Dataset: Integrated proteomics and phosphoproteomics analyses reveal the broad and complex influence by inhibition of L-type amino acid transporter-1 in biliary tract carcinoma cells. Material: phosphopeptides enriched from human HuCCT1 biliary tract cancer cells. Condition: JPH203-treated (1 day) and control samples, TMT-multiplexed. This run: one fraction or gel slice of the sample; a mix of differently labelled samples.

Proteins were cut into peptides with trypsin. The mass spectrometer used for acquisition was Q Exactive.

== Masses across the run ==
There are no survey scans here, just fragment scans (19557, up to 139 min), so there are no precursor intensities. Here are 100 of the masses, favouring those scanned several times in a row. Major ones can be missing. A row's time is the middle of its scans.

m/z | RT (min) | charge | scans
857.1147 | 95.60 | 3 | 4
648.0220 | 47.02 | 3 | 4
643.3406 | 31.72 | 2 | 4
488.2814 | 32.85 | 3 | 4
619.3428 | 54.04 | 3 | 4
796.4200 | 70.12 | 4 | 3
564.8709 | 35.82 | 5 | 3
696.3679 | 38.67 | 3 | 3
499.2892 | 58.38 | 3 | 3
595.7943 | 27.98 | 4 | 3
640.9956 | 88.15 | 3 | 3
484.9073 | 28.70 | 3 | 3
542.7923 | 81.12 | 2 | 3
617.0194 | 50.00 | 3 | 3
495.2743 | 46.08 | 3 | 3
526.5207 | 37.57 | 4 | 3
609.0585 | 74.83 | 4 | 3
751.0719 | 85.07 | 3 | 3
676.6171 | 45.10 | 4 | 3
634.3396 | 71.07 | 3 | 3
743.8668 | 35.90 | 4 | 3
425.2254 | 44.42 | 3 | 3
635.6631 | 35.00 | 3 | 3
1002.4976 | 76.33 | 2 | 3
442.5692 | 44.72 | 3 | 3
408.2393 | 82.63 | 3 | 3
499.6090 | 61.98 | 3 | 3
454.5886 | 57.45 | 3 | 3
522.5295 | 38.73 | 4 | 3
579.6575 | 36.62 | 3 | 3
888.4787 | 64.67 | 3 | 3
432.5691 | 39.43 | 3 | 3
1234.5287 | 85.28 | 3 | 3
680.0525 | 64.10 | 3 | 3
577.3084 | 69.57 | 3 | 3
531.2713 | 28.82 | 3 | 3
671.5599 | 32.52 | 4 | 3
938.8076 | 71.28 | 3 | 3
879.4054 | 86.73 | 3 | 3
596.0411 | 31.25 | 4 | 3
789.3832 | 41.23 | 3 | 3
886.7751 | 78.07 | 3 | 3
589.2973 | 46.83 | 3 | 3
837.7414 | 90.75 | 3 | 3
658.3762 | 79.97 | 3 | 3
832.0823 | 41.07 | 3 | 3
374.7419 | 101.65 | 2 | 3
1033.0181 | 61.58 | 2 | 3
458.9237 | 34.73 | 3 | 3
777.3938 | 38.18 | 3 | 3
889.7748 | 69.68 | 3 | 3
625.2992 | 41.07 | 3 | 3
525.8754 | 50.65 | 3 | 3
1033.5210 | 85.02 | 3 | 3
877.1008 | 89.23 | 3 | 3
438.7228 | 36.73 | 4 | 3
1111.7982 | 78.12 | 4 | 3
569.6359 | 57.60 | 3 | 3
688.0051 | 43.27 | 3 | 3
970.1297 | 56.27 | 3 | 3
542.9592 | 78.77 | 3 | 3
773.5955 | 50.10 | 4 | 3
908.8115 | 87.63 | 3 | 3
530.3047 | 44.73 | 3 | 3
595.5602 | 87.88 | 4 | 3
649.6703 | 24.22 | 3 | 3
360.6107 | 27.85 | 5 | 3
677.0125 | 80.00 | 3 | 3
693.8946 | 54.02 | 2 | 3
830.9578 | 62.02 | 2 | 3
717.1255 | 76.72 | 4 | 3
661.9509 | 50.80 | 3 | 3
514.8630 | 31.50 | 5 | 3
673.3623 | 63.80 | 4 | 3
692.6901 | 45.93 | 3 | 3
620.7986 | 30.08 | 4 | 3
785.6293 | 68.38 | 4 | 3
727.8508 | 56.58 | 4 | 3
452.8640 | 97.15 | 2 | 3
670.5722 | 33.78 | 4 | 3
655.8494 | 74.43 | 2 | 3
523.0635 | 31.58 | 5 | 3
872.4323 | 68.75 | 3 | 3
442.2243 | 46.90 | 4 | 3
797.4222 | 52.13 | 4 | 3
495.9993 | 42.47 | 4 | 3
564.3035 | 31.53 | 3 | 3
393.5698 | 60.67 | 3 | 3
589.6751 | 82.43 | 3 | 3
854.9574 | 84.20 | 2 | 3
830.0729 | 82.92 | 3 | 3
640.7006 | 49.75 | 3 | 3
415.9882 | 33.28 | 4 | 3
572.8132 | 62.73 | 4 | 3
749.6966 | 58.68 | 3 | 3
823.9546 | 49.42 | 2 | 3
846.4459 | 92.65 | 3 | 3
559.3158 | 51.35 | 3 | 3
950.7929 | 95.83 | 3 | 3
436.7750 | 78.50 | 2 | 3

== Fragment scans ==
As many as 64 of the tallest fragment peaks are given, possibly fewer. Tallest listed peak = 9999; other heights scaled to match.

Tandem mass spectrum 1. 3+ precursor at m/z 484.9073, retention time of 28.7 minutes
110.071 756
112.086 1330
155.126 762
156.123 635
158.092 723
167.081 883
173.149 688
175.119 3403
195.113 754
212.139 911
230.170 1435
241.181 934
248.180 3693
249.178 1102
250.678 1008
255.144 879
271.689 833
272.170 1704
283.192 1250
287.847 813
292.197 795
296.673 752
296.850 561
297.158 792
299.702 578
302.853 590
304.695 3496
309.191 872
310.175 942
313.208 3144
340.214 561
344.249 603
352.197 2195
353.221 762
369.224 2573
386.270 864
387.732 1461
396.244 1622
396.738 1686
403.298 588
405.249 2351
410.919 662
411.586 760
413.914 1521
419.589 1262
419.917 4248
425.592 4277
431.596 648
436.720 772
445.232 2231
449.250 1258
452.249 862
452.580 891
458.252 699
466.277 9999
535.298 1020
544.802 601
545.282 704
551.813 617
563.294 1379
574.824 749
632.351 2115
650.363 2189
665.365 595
Assignments:
m/z 175.12: y1
m/z 272.17: y2
m/z 369.22: y3
m/z 466.28: y4
m/z 386.27: b1
m/z 271.69: b2++
m/z 158.09: y1-NH3
m/z 255.14: y2-NH3
m/z 352.20: y3-NH3
m/z 449.25: y4-NH3
m/z 535.30: y5-H3PO4
m/z 632.35: y6-H3PO4
m/z 313.21: b3-H3PO4++
m/z 445.23: b5-H3PO4++
m/z 452.25: precursor-H3PO4+++
m/z 112.09: imm(R-NH3)
m/z 230.17: intact tag
m/z 452.58: precursor-H3PO4+++ isotope
First choice: (tmt)-RRT(ph)PS(ph)PPPR 0.99

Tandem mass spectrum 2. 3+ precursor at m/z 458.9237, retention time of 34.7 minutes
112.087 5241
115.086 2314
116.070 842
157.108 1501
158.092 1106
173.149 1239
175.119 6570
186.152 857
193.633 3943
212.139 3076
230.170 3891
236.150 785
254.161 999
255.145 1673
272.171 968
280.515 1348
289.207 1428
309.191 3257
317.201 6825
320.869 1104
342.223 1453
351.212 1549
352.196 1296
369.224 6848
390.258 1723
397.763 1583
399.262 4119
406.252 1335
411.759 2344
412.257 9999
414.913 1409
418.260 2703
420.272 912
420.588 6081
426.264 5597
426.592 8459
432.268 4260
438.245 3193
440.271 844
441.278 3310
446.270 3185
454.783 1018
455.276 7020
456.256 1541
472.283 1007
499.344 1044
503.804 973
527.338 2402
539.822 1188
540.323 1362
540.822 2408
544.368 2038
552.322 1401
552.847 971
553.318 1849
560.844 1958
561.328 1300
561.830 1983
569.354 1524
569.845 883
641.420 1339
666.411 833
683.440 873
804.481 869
Assignments:
m/z 175.12: y1
m/z 272.17: y2
m/z 369.22: y3
m/z 317.20: b1
m/z 527.34: b3
m/z 683.44: b4
m/z 342.22: b4++
m/z 420.27: b5++
m/z 157.11: y1-H2O
m/z 158.09: y1-NH3
m/z 254.16: y2-H2O
m/z 255.15: y2-NH3
m/z 351.21: y3-H2O
m/z 352.20: y3-NH3
m/z 438.25: y4-H3PO4
m/z 432.27: y7-H3PO4++
m/z 666.41: b4-NH3
m/z 411.76: b5-NH3++
m/z 454.78: b6-H3PO4++
m/z 289.21: a1
m/z 499.34: a3
m/z 426.26: precursor-H3PO4+++
m/z 112.09: imm(R-NH3)
m/z 230.17: intact tag
First choice: (tmt)-SPLRRS(ph)PPR 0.99

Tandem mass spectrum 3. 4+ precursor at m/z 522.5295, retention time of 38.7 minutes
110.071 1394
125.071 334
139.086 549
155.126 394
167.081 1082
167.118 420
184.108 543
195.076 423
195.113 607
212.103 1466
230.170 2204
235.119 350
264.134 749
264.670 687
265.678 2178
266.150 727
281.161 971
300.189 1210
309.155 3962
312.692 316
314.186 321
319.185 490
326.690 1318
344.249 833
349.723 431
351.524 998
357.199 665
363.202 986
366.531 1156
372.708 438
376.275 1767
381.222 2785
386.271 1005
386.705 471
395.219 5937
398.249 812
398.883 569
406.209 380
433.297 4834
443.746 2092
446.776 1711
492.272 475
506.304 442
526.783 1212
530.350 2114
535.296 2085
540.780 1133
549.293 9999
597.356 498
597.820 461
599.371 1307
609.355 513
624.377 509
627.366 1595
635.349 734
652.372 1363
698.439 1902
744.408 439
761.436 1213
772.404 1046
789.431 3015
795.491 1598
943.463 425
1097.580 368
Assignments:
m/z 376.28: y1
m/z 433.30: y2
m/z 530.35: y3
m/z 265.68: y3++
m/z 386.27: b1
m/z 652.37: b3
m/z 326.69: b3++
m/z 789.43: b4
m/z 395.22: b4++
m/z 443.75: b5++
m/z 492.27: b6++
m/z 1097.58: b7
m/z 549.29: b7++
m/z 366.53: b7+++
m/z 597.82: b8++
m/z 398.88: b8+++
m/z 599.37: y4-H3PO4
m/z 300.19: y4-H3PO4++
m/z 698.44: y5-H3PO4
m/z 349.72: y5-H3PO4++
m/z 795.49: y6-H3PO4
m/z 398.25: y6-H3PO4++
m/z 446.78: y7-H3PO4++
m/z 506.30: b2-NH3
m/z 635.35: b3-NH3
m/z 772.40: b4-NH3
m/z 386.71: b4-NH3++
m/z 540.78: b7-NH3++
m/z 624.38: a3
m/z 761.44: a4
m/z 167.12: internal-PP-CO
m/z 184.11: internal-PN-CO
m/z 195.11: internal-PP
m/z 212.10: internal-PN
m/z 235.12: internal-HP
m/z 309.16: internal-PPN
m/z 406.21: internal-PPNP
m/z 110.07: imm(H)
m/z 230.17: intact tag
First choice: (tmt)-RHEHPPNPPVS(ph)PGK(tmt) 0.99

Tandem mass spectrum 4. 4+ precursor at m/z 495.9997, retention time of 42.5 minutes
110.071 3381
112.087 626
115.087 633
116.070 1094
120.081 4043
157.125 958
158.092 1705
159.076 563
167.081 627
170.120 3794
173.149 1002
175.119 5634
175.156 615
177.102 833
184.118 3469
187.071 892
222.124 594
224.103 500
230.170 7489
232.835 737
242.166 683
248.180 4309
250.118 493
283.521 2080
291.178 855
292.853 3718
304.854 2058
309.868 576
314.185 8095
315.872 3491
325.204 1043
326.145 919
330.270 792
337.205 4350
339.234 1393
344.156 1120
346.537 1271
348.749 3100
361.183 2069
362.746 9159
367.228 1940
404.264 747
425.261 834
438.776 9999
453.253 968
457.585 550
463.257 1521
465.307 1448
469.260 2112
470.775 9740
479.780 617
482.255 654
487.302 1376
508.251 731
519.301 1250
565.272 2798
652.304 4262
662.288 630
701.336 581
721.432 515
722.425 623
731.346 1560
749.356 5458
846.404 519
Assignments:
m/z 175.12: y1
m/z 361.18: y3
m/z 508.25: y4
m/z 565.27: y5
m/z 652.30: y6
m/z 749.36: y7
m/z 846.40: y8
m/z 367.23: b1
m/z 184.12: b1++
m/z 362.75: b2++
m/z 242.17: b2+++
m/z 291.18: b3+++
m/z 158.09: y1-NH3
m/z 344.16: y3-NH3
m/z 731.35: y7-H2O
m/z 470.78: b4-H3PO4++
m/z 519.30: b5-H3PO4++
m/z 339.23: a1
m/z 159.08: internal-GE-CO
m/z 187.07: internal-GE
m/z 110.07: imm(H)
m/z 112.09: imm(R-NH3)
m/z 120.08: imm(F)
m/z 230.17: intact tag
First choice: (tmt)-HK(tmt)M(ox)S(ph)PPPSGFGER 0.99

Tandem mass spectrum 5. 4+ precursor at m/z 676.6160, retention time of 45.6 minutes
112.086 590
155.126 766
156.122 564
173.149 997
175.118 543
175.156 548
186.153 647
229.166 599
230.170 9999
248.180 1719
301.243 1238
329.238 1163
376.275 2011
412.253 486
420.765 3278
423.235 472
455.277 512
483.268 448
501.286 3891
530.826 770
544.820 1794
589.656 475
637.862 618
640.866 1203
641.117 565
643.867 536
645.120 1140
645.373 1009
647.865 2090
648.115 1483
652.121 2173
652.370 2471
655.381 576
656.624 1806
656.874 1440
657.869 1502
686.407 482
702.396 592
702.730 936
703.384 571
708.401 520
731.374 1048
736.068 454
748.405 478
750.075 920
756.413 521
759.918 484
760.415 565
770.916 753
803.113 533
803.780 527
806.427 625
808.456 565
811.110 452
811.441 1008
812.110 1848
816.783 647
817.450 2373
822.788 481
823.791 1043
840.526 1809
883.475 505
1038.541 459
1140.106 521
Assignments:
m/z 376.28: y1
m/z 840.53: y5
m/z 420.77: y5++
m/z 329.24: b1
m/z 501.29: b3
m/z 731.37: b5
m/z 544.82: b6++
m/z 657.87: b8++
m/z 770.92: b10++
m/z 412.25: y5-NH3++
m/z 455.28: y6-H3PO4++
m/z 883.48: b12-H3PO4++
m/z 301.24: a1
m/z 703.38: a5
m/z 652.12: precursor-H3PO4++++
m/z 112.09: imm(R-NH3)
m/z 230.17: intact tag
m/z 652.37: precursor-H3PO4++++ isotope
First choice: (tmt)-VGDTEK(tmt)PEPERS(ph)PPNRK(tmt) 0.99

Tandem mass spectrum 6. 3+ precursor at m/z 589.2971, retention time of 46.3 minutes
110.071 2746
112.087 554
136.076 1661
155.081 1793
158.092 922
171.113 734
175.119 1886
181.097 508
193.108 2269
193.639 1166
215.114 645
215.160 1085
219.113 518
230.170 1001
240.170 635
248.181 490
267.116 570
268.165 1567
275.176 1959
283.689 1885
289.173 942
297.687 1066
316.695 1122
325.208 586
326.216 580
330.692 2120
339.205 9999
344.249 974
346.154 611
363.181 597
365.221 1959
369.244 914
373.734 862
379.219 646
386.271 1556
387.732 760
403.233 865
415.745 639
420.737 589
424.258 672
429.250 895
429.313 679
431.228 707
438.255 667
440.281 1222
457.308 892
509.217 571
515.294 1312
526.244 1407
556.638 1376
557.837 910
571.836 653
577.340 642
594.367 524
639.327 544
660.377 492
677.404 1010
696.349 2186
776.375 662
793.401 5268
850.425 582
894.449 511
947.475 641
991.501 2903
Assignments:
m/z 175.12: y1
m/z 363.18: y3
m/z 526.24: y4
m/z 639.33: y5
m/z 696.35: y6
m/z 793.40: y7
m/z 894.45: y8
m/z 991.50: y9
m/z 386.27: b1
m/z 193.64: b1++
m/z 457.31: b2
m/z 594.37: b3
m/z 297.69: b3++
m/z 158.09: y1-NH3
m/z 215.11: y2-NH3
m/z 346.15: y3-NH3
m/z 509.22: y4-NH3
m/z 776.38: y7-NH3
m/z 440.28: b2-NH3
m/z 577.34: b3-NH3
m/z 289.17: b3-NH3++
m/z 677.40: b4-H3PO4
m/z 339.21: b4-H3PO4++
m/z 387.73: b5-H3PO4++
m/z 438.26: b6-H3PO4++
m/z 515.29: b8-H3PO4++
m/z 571.84: b9-H3PO4++
m/z 429.31: a2
m/z 556.64: precursor-H3PO4+++
m/z 155.08: internal-PG
m/z 171.11: internal-GI
m/z 268.17: internal-PGI
m/z 431.23: internal-PGIY
m/z 110.07: imm(H)
m/z 112.09: imm(R-NH3)
m/z 136.08: imm(Y)
m/z 230.17: intact tag
First choice: (tmt)-RAHT(ph)PTPGIYMGR 0.99

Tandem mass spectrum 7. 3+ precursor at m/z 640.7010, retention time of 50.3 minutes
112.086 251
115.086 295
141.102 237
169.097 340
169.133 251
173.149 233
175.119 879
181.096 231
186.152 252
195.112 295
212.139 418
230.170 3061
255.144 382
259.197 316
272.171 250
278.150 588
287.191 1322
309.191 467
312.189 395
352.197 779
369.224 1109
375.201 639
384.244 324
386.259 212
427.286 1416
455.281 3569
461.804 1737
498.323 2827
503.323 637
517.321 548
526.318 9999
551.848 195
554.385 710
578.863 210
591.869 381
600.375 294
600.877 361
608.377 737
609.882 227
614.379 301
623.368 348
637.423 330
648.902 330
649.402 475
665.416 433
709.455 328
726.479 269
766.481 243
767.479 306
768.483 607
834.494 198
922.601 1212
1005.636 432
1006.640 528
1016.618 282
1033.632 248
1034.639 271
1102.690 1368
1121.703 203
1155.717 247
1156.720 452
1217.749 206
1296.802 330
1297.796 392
Assignments:
m/z 175.12: y1
m/z 272.17: y2
m/z 369.22: y3
m/z 726.48: y4
m/z 922.60: y6
m/z 461.80: y6++
m/z 287.19: b1
m/z 384.24: b2
m/z 455.28: b3
m/z 526.32: b4
m/z 623.37: b5
m/z 255.14: y2-NH3
m/z 352.20: y3-NH3
m/z 709.46: y4-NH3
m/z 1005.64: y7-H3PO4
m/z 503.32: y7-H3PO4++
m/z 1102.69: y8-H3PO4
m/z 551.85: y8-H3PO4++
m/z 600.38: y9-H3PO4++
m/z 1296.80: y10-H3PO4
m/z 648.90: y10-H3PO4++
m/z 259.20: a1
m/z 427.29: a3
m/z 498.32: a4
m/z 141.10: internal-PA-CO
m/z 169.10: internal-PA
m/z 195.11: internal-PP
m/z 554.39: internal-PVK(tmt)
m/z 112.09: imm(R-NH3)
m/z 230.17: intact tag
m/z 600.88: y9-H3PO4++ isotope
m/z 649.40: y10-H3PO4++ isotope
m/z 1006.64: y7-H3PO4 isotope
m/z 1297.80: y10-H3PO4 isotope
First choice: (tmt)-GPAAPPPT(ph)PVK(tmt)PPR 0.99

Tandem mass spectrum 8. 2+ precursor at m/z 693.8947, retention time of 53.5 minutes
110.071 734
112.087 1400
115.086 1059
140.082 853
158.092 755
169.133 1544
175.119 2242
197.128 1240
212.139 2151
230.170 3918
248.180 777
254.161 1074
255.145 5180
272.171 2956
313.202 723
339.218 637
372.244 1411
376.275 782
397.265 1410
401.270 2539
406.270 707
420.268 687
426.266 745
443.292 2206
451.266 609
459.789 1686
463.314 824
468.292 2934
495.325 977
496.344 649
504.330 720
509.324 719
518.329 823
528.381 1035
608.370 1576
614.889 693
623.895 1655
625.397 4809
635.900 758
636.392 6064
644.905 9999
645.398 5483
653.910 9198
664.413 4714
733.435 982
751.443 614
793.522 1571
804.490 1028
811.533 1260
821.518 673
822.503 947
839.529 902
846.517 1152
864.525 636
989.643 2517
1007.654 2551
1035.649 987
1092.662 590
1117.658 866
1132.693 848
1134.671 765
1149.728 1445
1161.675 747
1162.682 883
Assignments:
m/z 175.12: y1
m/z 272.17: y2
m/z 468.29: y4
m/z 664.41: y6
m/z 443.29: b2
m/z 158.09: y1-NH3
m/z 254.16: y2-H2O
m/z 255.15: y2-NH3
m/z 451.27: y4-NH3
m/z 733.44: y7-H3PO4
m/z 846.52: y8-H3PO4
m/z 426.27: b2-NH3
m/z 625.40: b4-H3PO4
m/z 821.52: b6-H3PO4
m/z 459.79: b7-H3PO4++
m/z 509.32: b8-H3PO4++
m/z 528.38: a3
m/z 644.91: precursor-H3PO4++
m/z 112.09: imm(R-NH3)
m/z 230.17: intact tag
First choice: (tmt)-GRLS(ph)PVPVPR 0.99

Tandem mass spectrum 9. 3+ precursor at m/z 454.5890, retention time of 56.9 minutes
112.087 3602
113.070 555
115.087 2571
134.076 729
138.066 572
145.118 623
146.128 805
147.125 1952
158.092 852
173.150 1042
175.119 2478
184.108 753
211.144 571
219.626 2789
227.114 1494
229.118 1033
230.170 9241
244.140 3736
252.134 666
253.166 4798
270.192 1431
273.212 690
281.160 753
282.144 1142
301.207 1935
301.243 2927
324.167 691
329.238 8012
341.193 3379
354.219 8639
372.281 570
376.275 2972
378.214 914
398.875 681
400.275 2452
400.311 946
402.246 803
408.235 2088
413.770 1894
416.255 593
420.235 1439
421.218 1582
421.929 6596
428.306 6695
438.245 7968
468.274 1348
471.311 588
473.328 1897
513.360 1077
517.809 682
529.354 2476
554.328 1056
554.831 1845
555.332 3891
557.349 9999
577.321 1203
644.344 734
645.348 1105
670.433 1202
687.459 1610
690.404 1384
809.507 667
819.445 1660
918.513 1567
Assignments:
m/z 175.12: y1
m/z 329.24: b1
m/z 428.31: b2
m/z 557.35: b3
m/z 670.43: b4
m/z 413.77: b5++
m/z 158.09: y1-NH3
m/z 244.14: y2-H3PO4
m/z 341.19: y3-H3PO4
m/z 438.25: y4-H3PO4
m/z 219.63: y4-H3PO4++
m/z 354.22: y6-H3PO4++
m/z 468.27: y8-H3PO4++
m/z 809.51: b5-NH3
m/z 301.24: a1
m/z 400.31: a2
m/z 529.35: a3
m/z 421.93: precursor-H3PO4+++
m/z 229.12: internal-VE
m/z 270.19: internal-LR
m/z 112.09: imm(R-NH3)
m/z 230.17: intact tag
First choice: (tmt)-VVELRPPS(ph)R 0.99

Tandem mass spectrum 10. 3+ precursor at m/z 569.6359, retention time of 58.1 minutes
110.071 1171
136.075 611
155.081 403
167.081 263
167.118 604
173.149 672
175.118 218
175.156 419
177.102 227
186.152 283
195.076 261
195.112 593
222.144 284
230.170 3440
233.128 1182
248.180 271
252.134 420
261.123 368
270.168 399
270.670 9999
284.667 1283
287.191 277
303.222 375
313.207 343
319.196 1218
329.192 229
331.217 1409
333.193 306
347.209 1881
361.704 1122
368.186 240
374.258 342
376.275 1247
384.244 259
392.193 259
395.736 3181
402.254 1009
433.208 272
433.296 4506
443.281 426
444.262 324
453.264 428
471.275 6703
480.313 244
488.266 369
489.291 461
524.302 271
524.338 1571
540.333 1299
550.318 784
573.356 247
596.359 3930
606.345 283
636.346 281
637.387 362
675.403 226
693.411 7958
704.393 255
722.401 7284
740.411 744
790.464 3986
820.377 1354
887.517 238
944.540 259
Assignments:
m/z 376.28: y1
m/z 433.30: y2
m/z 596.36: y3
m/z 693.41: y4
m/z 347.21: y4++
m/z 790.46: y5
m/z 395.74: y5++
m/z 887.52: y6
m/z 444.26: y6++
m/z 944.54: y7
m/z 331.22: b1
m/z 402.25: b2
m/z 820.38: b6
m/z 675.40: y4-H2O
m/z 384.24: b2-H2O
m/z 471.28: b3-H3PO4
m/z 722.40: b6-H3PO4
m/z 303.22: a1
m/z 374.26: a2
m/z 155.08: internal-PG
m/z 167.12: internal-PP-CO
m/z 195.11: internal-PP
m/z 233.13: internal-PY-CO
m/z 252.13: internal-PPG
m/z 261.12: internal-PY
m/z 136.08: imm(Y)
m/z 230.17: intact tag
First choice: (tmt)-TAS(ph)PPGPPPYGK(tmt) 0.99

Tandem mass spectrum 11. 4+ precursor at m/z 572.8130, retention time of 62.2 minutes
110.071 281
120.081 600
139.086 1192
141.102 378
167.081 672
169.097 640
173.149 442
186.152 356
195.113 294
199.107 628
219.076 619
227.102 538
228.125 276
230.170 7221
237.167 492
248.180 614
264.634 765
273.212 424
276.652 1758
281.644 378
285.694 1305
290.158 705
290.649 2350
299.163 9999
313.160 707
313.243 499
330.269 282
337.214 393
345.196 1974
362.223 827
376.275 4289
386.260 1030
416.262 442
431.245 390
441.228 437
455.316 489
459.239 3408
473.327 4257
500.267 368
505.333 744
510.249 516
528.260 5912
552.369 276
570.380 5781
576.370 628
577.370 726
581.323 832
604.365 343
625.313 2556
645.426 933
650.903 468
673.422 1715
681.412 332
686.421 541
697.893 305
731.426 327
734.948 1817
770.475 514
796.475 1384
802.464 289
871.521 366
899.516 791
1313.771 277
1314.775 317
Assignments:
m/z 376.28: y1
m/z 473.33: y2
m/z 237.17: y2++
m/z 570.38: y3
m/z 285.69: y3++
m/z 796.48: y5
m/z 577.37: y6++
m/z 650.90: y7++
m/z 686.42: y8++
m/z 734.95: y9++
m/z 345.20: b1
m/z 459.24: b2
m/z 455.32: y2-H2O
m/z 552.37: y3-H2O
m/z 681.41: y4-H2O
m/z 441.23: b2-H2O
m/z 528.26: b3-H3PO4
m/z 625.31: b4-H3PO4
m/z 697.89: b9-H3PO4++
m/z 431.25: a2
m/z 141.10: internal-PA-CO
m/z 169.10: internal-PA
m/z 195.11: internal-PP
m/z 199.11: internal-PE-CO
m/z 227.10: internal-PE
m/z 505.33: internal-FK(tmt)
m/z 576.37: internal-AFK(tmt)
m/z 673.42: internal-PAFK(tmt)
m/z 731.43: internal-FK(tmt)PE
m/z 770.48: internal-PPAFK(tmt)
m/z 899.52: internal-PAFK(tmt)PE
m/z 120.08: imm(F)
m/z 230.17: intact tag
First choice: (tmt)-DNS(ph)PPPAFK(tmt)PEPPK(tmt) 0.99

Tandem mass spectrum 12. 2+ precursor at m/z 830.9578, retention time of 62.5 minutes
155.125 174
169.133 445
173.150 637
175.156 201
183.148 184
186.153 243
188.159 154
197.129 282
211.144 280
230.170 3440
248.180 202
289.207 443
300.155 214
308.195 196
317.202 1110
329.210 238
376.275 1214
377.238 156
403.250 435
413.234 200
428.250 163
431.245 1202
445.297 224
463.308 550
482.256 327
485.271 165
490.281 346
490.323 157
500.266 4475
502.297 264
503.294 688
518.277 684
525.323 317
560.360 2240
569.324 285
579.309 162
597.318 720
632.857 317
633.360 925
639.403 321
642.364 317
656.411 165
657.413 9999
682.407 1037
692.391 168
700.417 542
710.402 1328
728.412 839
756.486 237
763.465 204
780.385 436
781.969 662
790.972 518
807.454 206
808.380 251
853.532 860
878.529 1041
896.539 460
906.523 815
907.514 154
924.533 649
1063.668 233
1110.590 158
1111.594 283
Assignments:
m/z 376.28: y1
m/z 463.31: y2
m/z 560.36: y3
m/z 657.41: y4
m/z 756.49: y5
m/z 853.53: y6
m/z 1063.67: y8
m/z 317.20: b1
m/z 431.25: b2
m/z 808.38: b5
m/z 445.30: y2-H2O
m/z 639.40: y4-H2O
m/z 413.23: b2-H2O
m/z 500.27: b3-H3PO4
m/z 597.32: b4-H3PO4
m/z 710.40: b5-H3PO4
m/z 807.45: b6-H3PO4
m/z 906.52: b7-H3PO4
m/z 289.21: a1
m/z 403.25: a2
m/z 780.39: a5
m/z 781.97: precursor-H3PO4++
m/z 169.13: internal-PV-CO
m/z 183.15: internal-PL-CO
m/z 197.13: internal-PV
m/z 211.14: internal-PL
m/z 308.20: internal-PLP
m/z 230.17: intact tag
First choice: (tmt)-SNS(ph)PLPVPPSK(tmt) 0.99

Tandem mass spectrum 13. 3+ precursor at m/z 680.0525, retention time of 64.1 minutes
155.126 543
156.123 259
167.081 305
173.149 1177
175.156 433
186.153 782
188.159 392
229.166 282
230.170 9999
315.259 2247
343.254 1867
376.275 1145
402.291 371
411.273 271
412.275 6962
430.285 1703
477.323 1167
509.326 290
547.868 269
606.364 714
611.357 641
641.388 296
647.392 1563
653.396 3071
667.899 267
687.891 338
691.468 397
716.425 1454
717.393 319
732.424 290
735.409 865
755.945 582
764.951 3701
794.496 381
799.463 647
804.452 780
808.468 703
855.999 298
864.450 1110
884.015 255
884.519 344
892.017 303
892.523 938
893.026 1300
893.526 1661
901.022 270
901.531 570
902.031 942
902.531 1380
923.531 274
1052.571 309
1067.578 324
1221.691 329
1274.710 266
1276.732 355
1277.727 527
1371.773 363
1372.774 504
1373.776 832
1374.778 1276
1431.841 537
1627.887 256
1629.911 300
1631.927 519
Assignments:
m/z 376.28: y1
m/z 477.32: y2
m/z 606.36: y3
m/z 735.41: y4
m/z 864.45: y5
m/z 611.36: y6++
m/z 667.90: y7++
m/z 1431.84: y8
m/z 716.43: y8++
m/z 764.95: y9++
m/z 343.25: b1
m/z 717.39: y4-H2O
m/z 755.95: y9-H2O++
m/z 799.46: y10-H3PO4++
m/z 412.28: b2-H3PO4
m/z 509.33: b3-H3PO4
m/z 732.42: b9-H3PO4++
m/z 315.26: a1
m/z 647.39: precursor-H3PO4+++
m/z 794.50: internal-PPIK(tmt)E
m/z 230.17: intact tag
First choice: (tmt)-IS(ph)PPIK(tmt)EEETK(tmt) 0.99

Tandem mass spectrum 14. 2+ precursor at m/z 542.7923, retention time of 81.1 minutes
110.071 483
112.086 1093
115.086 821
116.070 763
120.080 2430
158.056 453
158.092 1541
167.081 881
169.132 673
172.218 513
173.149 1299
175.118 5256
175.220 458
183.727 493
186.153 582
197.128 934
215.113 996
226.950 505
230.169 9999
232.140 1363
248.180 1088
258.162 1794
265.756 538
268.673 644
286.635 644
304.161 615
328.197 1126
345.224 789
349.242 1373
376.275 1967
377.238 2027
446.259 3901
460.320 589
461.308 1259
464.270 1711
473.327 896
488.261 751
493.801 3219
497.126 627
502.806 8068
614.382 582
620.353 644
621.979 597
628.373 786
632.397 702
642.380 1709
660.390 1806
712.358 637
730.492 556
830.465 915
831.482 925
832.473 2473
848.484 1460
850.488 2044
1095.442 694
Assignments:
m/z 175.12: y1
m/z 232.14: y2
m/z 345.22: y3
m/z 377.24: b1
m/z 158.09: y1-NH3
m/z 215.11: y2-NH3
m/z 328.20: y3-NH3
m/z 446.26: b2-H3PO4
m/z 642.38: b4-H3PO4
m/z 349.24: a1
m/z 493.80: precursor-H3PO4++
m/z 112.09: imm(R-NH3)
m/z 120.08: imm(F)
m/z 230.17: intact tag
First choice: (tmt)-FS(ph)PVLGR 0.99

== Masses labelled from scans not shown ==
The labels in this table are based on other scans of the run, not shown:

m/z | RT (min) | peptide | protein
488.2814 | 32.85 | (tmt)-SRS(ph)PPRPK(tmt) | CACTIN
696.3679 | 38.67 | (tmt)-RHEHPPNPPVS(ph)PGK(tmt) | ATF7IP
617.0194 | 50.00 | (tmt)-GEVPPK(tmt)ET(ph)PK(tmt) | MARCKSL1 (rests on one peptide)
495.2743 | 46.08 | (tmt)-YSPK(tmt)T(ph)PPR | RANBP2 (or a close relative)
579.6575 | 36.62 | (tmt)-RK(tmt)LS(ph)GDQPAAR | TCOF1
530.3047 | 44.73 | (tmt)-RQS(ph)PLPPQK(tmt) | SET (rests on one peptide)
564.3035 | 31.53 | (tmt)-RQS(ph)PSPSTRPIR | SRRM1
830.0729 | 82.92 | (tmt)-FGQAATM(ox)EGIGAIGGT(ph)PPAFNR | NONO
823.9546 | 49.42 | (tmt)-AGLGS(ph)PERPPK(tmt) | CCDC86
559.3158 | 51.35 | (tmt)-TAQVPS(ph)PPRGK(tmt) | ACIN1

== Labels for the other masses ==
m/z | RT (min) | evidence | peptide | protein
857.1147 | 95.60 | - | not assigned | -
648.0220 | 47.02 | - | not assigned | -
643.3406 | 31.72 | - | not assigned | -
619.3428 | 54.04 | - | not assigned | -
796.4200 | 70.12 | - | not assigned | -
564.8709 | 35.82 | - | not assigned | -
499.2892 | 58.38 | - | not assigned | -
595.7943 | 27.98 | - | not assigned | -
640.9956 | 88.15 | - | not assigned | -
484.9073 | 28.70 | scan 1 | (tmt)-RRT(ph)PS(ph)PPPR | SRRM1
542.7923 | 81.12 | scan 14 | (tmt)-FS(ph)PVLGR | AAAS
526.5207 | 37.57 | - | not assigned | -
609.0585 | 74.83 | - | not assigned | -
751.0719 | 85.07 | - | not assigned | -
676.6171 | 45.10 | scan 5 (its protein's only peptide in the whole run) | (tmt)-VGDTEK(tmt)PEPERS(ph)PPNRK(tmt) | C9orf78 (rests on one peptide)
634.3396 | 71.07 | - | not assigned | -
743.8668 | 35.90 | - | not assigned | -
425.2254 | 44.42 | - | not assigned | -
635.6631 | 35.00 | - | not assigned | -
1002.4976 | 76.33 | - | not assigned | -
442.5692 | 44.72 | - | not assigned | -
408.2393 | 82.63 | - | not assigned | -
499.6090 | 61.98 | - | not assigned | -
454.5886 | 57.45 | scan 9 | (tmt)-VVELRPPS(ph)R | PHRF1
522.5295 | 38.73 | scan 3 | (tmt)-RHEHPPNPPVS(ph)PGK(tmt) | ATF7IP
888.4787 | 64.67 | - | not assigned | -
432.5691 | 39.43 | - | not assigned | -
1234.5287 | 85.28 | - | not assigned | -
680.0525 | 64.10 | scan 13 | (tmt)-IS(ph)PPIK(tmt)EEETK(tmt) | ZC3H14
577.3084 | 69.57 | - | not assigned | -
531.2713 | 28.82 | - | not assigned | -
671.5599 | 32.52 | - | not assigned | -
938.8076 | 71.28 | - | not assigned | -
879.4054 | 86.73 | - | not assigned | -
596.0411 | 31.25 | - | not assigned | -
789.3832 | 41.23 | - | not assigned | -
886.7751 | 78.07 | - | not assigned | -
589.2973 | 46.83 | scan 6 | (tmt)-RAHT(ph)PTPGIYMGR | TRA2A
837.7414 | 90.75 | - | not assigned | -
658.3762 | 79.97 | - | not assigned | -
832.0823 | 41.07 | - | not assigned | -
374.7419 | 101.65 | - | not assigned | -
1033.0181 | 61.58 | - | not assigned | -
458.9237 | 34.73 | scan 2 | (tmt)-SPLRRS(ph)PPR | RBM14
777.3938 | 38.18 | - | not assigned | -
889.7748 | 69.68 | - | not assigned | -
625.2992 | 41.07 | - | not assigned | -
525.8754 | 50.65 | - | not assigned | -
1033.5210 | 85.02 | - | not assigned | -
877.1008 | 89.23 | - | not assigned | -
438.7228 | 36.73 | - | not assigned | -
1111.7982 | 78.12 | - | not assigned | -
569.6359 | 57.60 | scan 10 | (tmt)-TAS(ph)PPGPPPYGK(tmt) | ATN1
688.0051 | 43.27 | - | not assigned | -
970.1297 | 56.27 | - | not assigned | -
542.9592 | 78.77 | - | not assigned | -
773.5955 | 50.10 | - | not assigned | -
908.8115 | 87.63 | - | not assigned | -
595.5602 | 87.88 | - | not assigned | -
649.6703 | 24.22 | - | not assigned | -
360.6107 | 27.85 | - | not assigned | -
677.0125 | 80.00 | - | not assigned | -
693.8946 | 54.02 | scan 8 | (tmt)-GRLS(ph)PVPVPR | RALY
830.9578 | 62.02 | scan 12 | (tmt)-SNS(ph)PLPVPPSK(tmt) | SRSF6
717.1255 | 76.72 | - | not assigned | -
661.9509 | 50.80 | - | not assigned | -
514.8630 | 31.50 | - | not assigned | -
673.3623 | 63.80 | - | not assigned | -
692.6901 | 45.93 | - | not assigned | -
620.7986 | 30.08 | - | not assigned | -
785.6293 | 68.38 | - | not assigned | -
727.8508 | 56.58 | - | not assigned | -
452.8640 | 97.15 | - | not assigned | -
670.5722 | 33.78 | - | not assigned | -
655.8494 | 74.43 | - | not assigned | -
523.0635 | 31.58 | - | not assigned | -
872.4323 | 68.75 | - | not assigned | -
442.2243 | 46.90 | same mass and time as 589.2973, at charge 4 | (tmt)-RAHT(ph)PTPGIYMGR | TRA2A
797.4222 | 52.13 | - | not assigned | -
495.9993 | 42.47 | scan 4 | (tmt)-HK(tmt)M(ox)S(ph)PPPSGFGER | RAVER1
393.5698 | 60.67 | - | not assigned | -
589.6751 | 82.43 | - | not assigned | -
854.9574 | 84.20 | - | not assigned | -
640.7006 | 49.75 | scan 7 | (tmt)-GPAAPPPT(ph)PVK(tmt)PPR | CAVIN3
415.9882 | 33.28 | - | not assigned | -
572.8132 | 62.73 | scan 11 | (tmt)-DNS(ph)PPPAFK(tmt)PEPPK(tmt) | TJP2
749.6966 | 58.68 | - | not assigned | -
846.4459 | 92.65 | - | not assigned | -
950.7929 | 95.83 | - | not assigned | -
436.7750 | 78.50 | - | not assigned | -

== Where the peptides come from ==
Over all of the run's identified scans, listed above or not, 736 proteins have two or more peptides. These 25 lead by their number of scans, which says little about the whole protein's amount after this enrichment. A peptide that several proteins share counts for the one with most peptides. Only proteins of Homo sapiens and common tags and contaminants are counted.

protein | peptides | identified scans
Serine/arginine repetitive matrix protein 2 (SRRM2, Q9UQ35) | 49 | 142
Serine/arginine repetitive matrix protein 1 (SRRM1, Q8IYB3) | 28 | 99
Proliferation marker protein Ki-67 (MKI67, P46013) | 39 | 97
Thyroid hormone receptor-associated protein 3 (THRAP3, Q9Y2W1) | 15 | 77
Treacle protein (TCOF1, Q13428) | 22 | 71
Stathmin (STMN1, P16949) | 8 | 67
Nucleolin (NCL, P19338) | 7 | 67
Microtubule-associated protein 4 (MAP4, P27816) | 12 | 58
Bcl-2-associated transcription factor 1 (BCLAF1, Q9NYF8) | 21 | 52
Neuroblast differentiation-associated protein AHNAK (AHNAK, Q09666) | 23 | 49
RNA-binding protein with serine-rich domain 1 (RNPS1, Q15287) | 3 | 46
Prelamin-A/C (LMNA, P02545) | 9 | 44
Serine/arginine-rich splicing factor 6 (SRSF6, Q13247) | 6 | 42
Histone H1.4 (H1-4, P10412) | 4 | 41
Myosin phosphatase Rho-interacting protein (MPRIP, Q6WCQ1) | 9 | 31
Transformer-2 protein homolog alpha (TRA2A, Q13595) | 6 | 31
E3 SUMO-protein ligase RanBP2 (RANBP2, P49792) | 10 | 30
182 kDa tankyrase-1-binding protein (TNKS1BP1, Q9C0C2) | 13 | 29
Microtubule-associated protein 1B (MAP1B, P46821) | 12 | 29
Palmitoyltransferase ZDHHC5 (ZDHHC5, Q9C0B5) | 11 | 29
Ataxin-2-like protein (ATXN2L, Q8WWM7) | 6 | 29
CD44 antigen (CD44, P16070) | 3 | 29
Src substrate cortactin (CTTN, Q14247) | 2 | 29
Nuclear ubiquitous casein and cyclin-dependent kinase substrate 1 (NUCKS1, Q9H1E3) | 8 | 27
Nucleolar and coiled-body phosphoprotein 1 (NOLC1, Q14978) | 8 | 27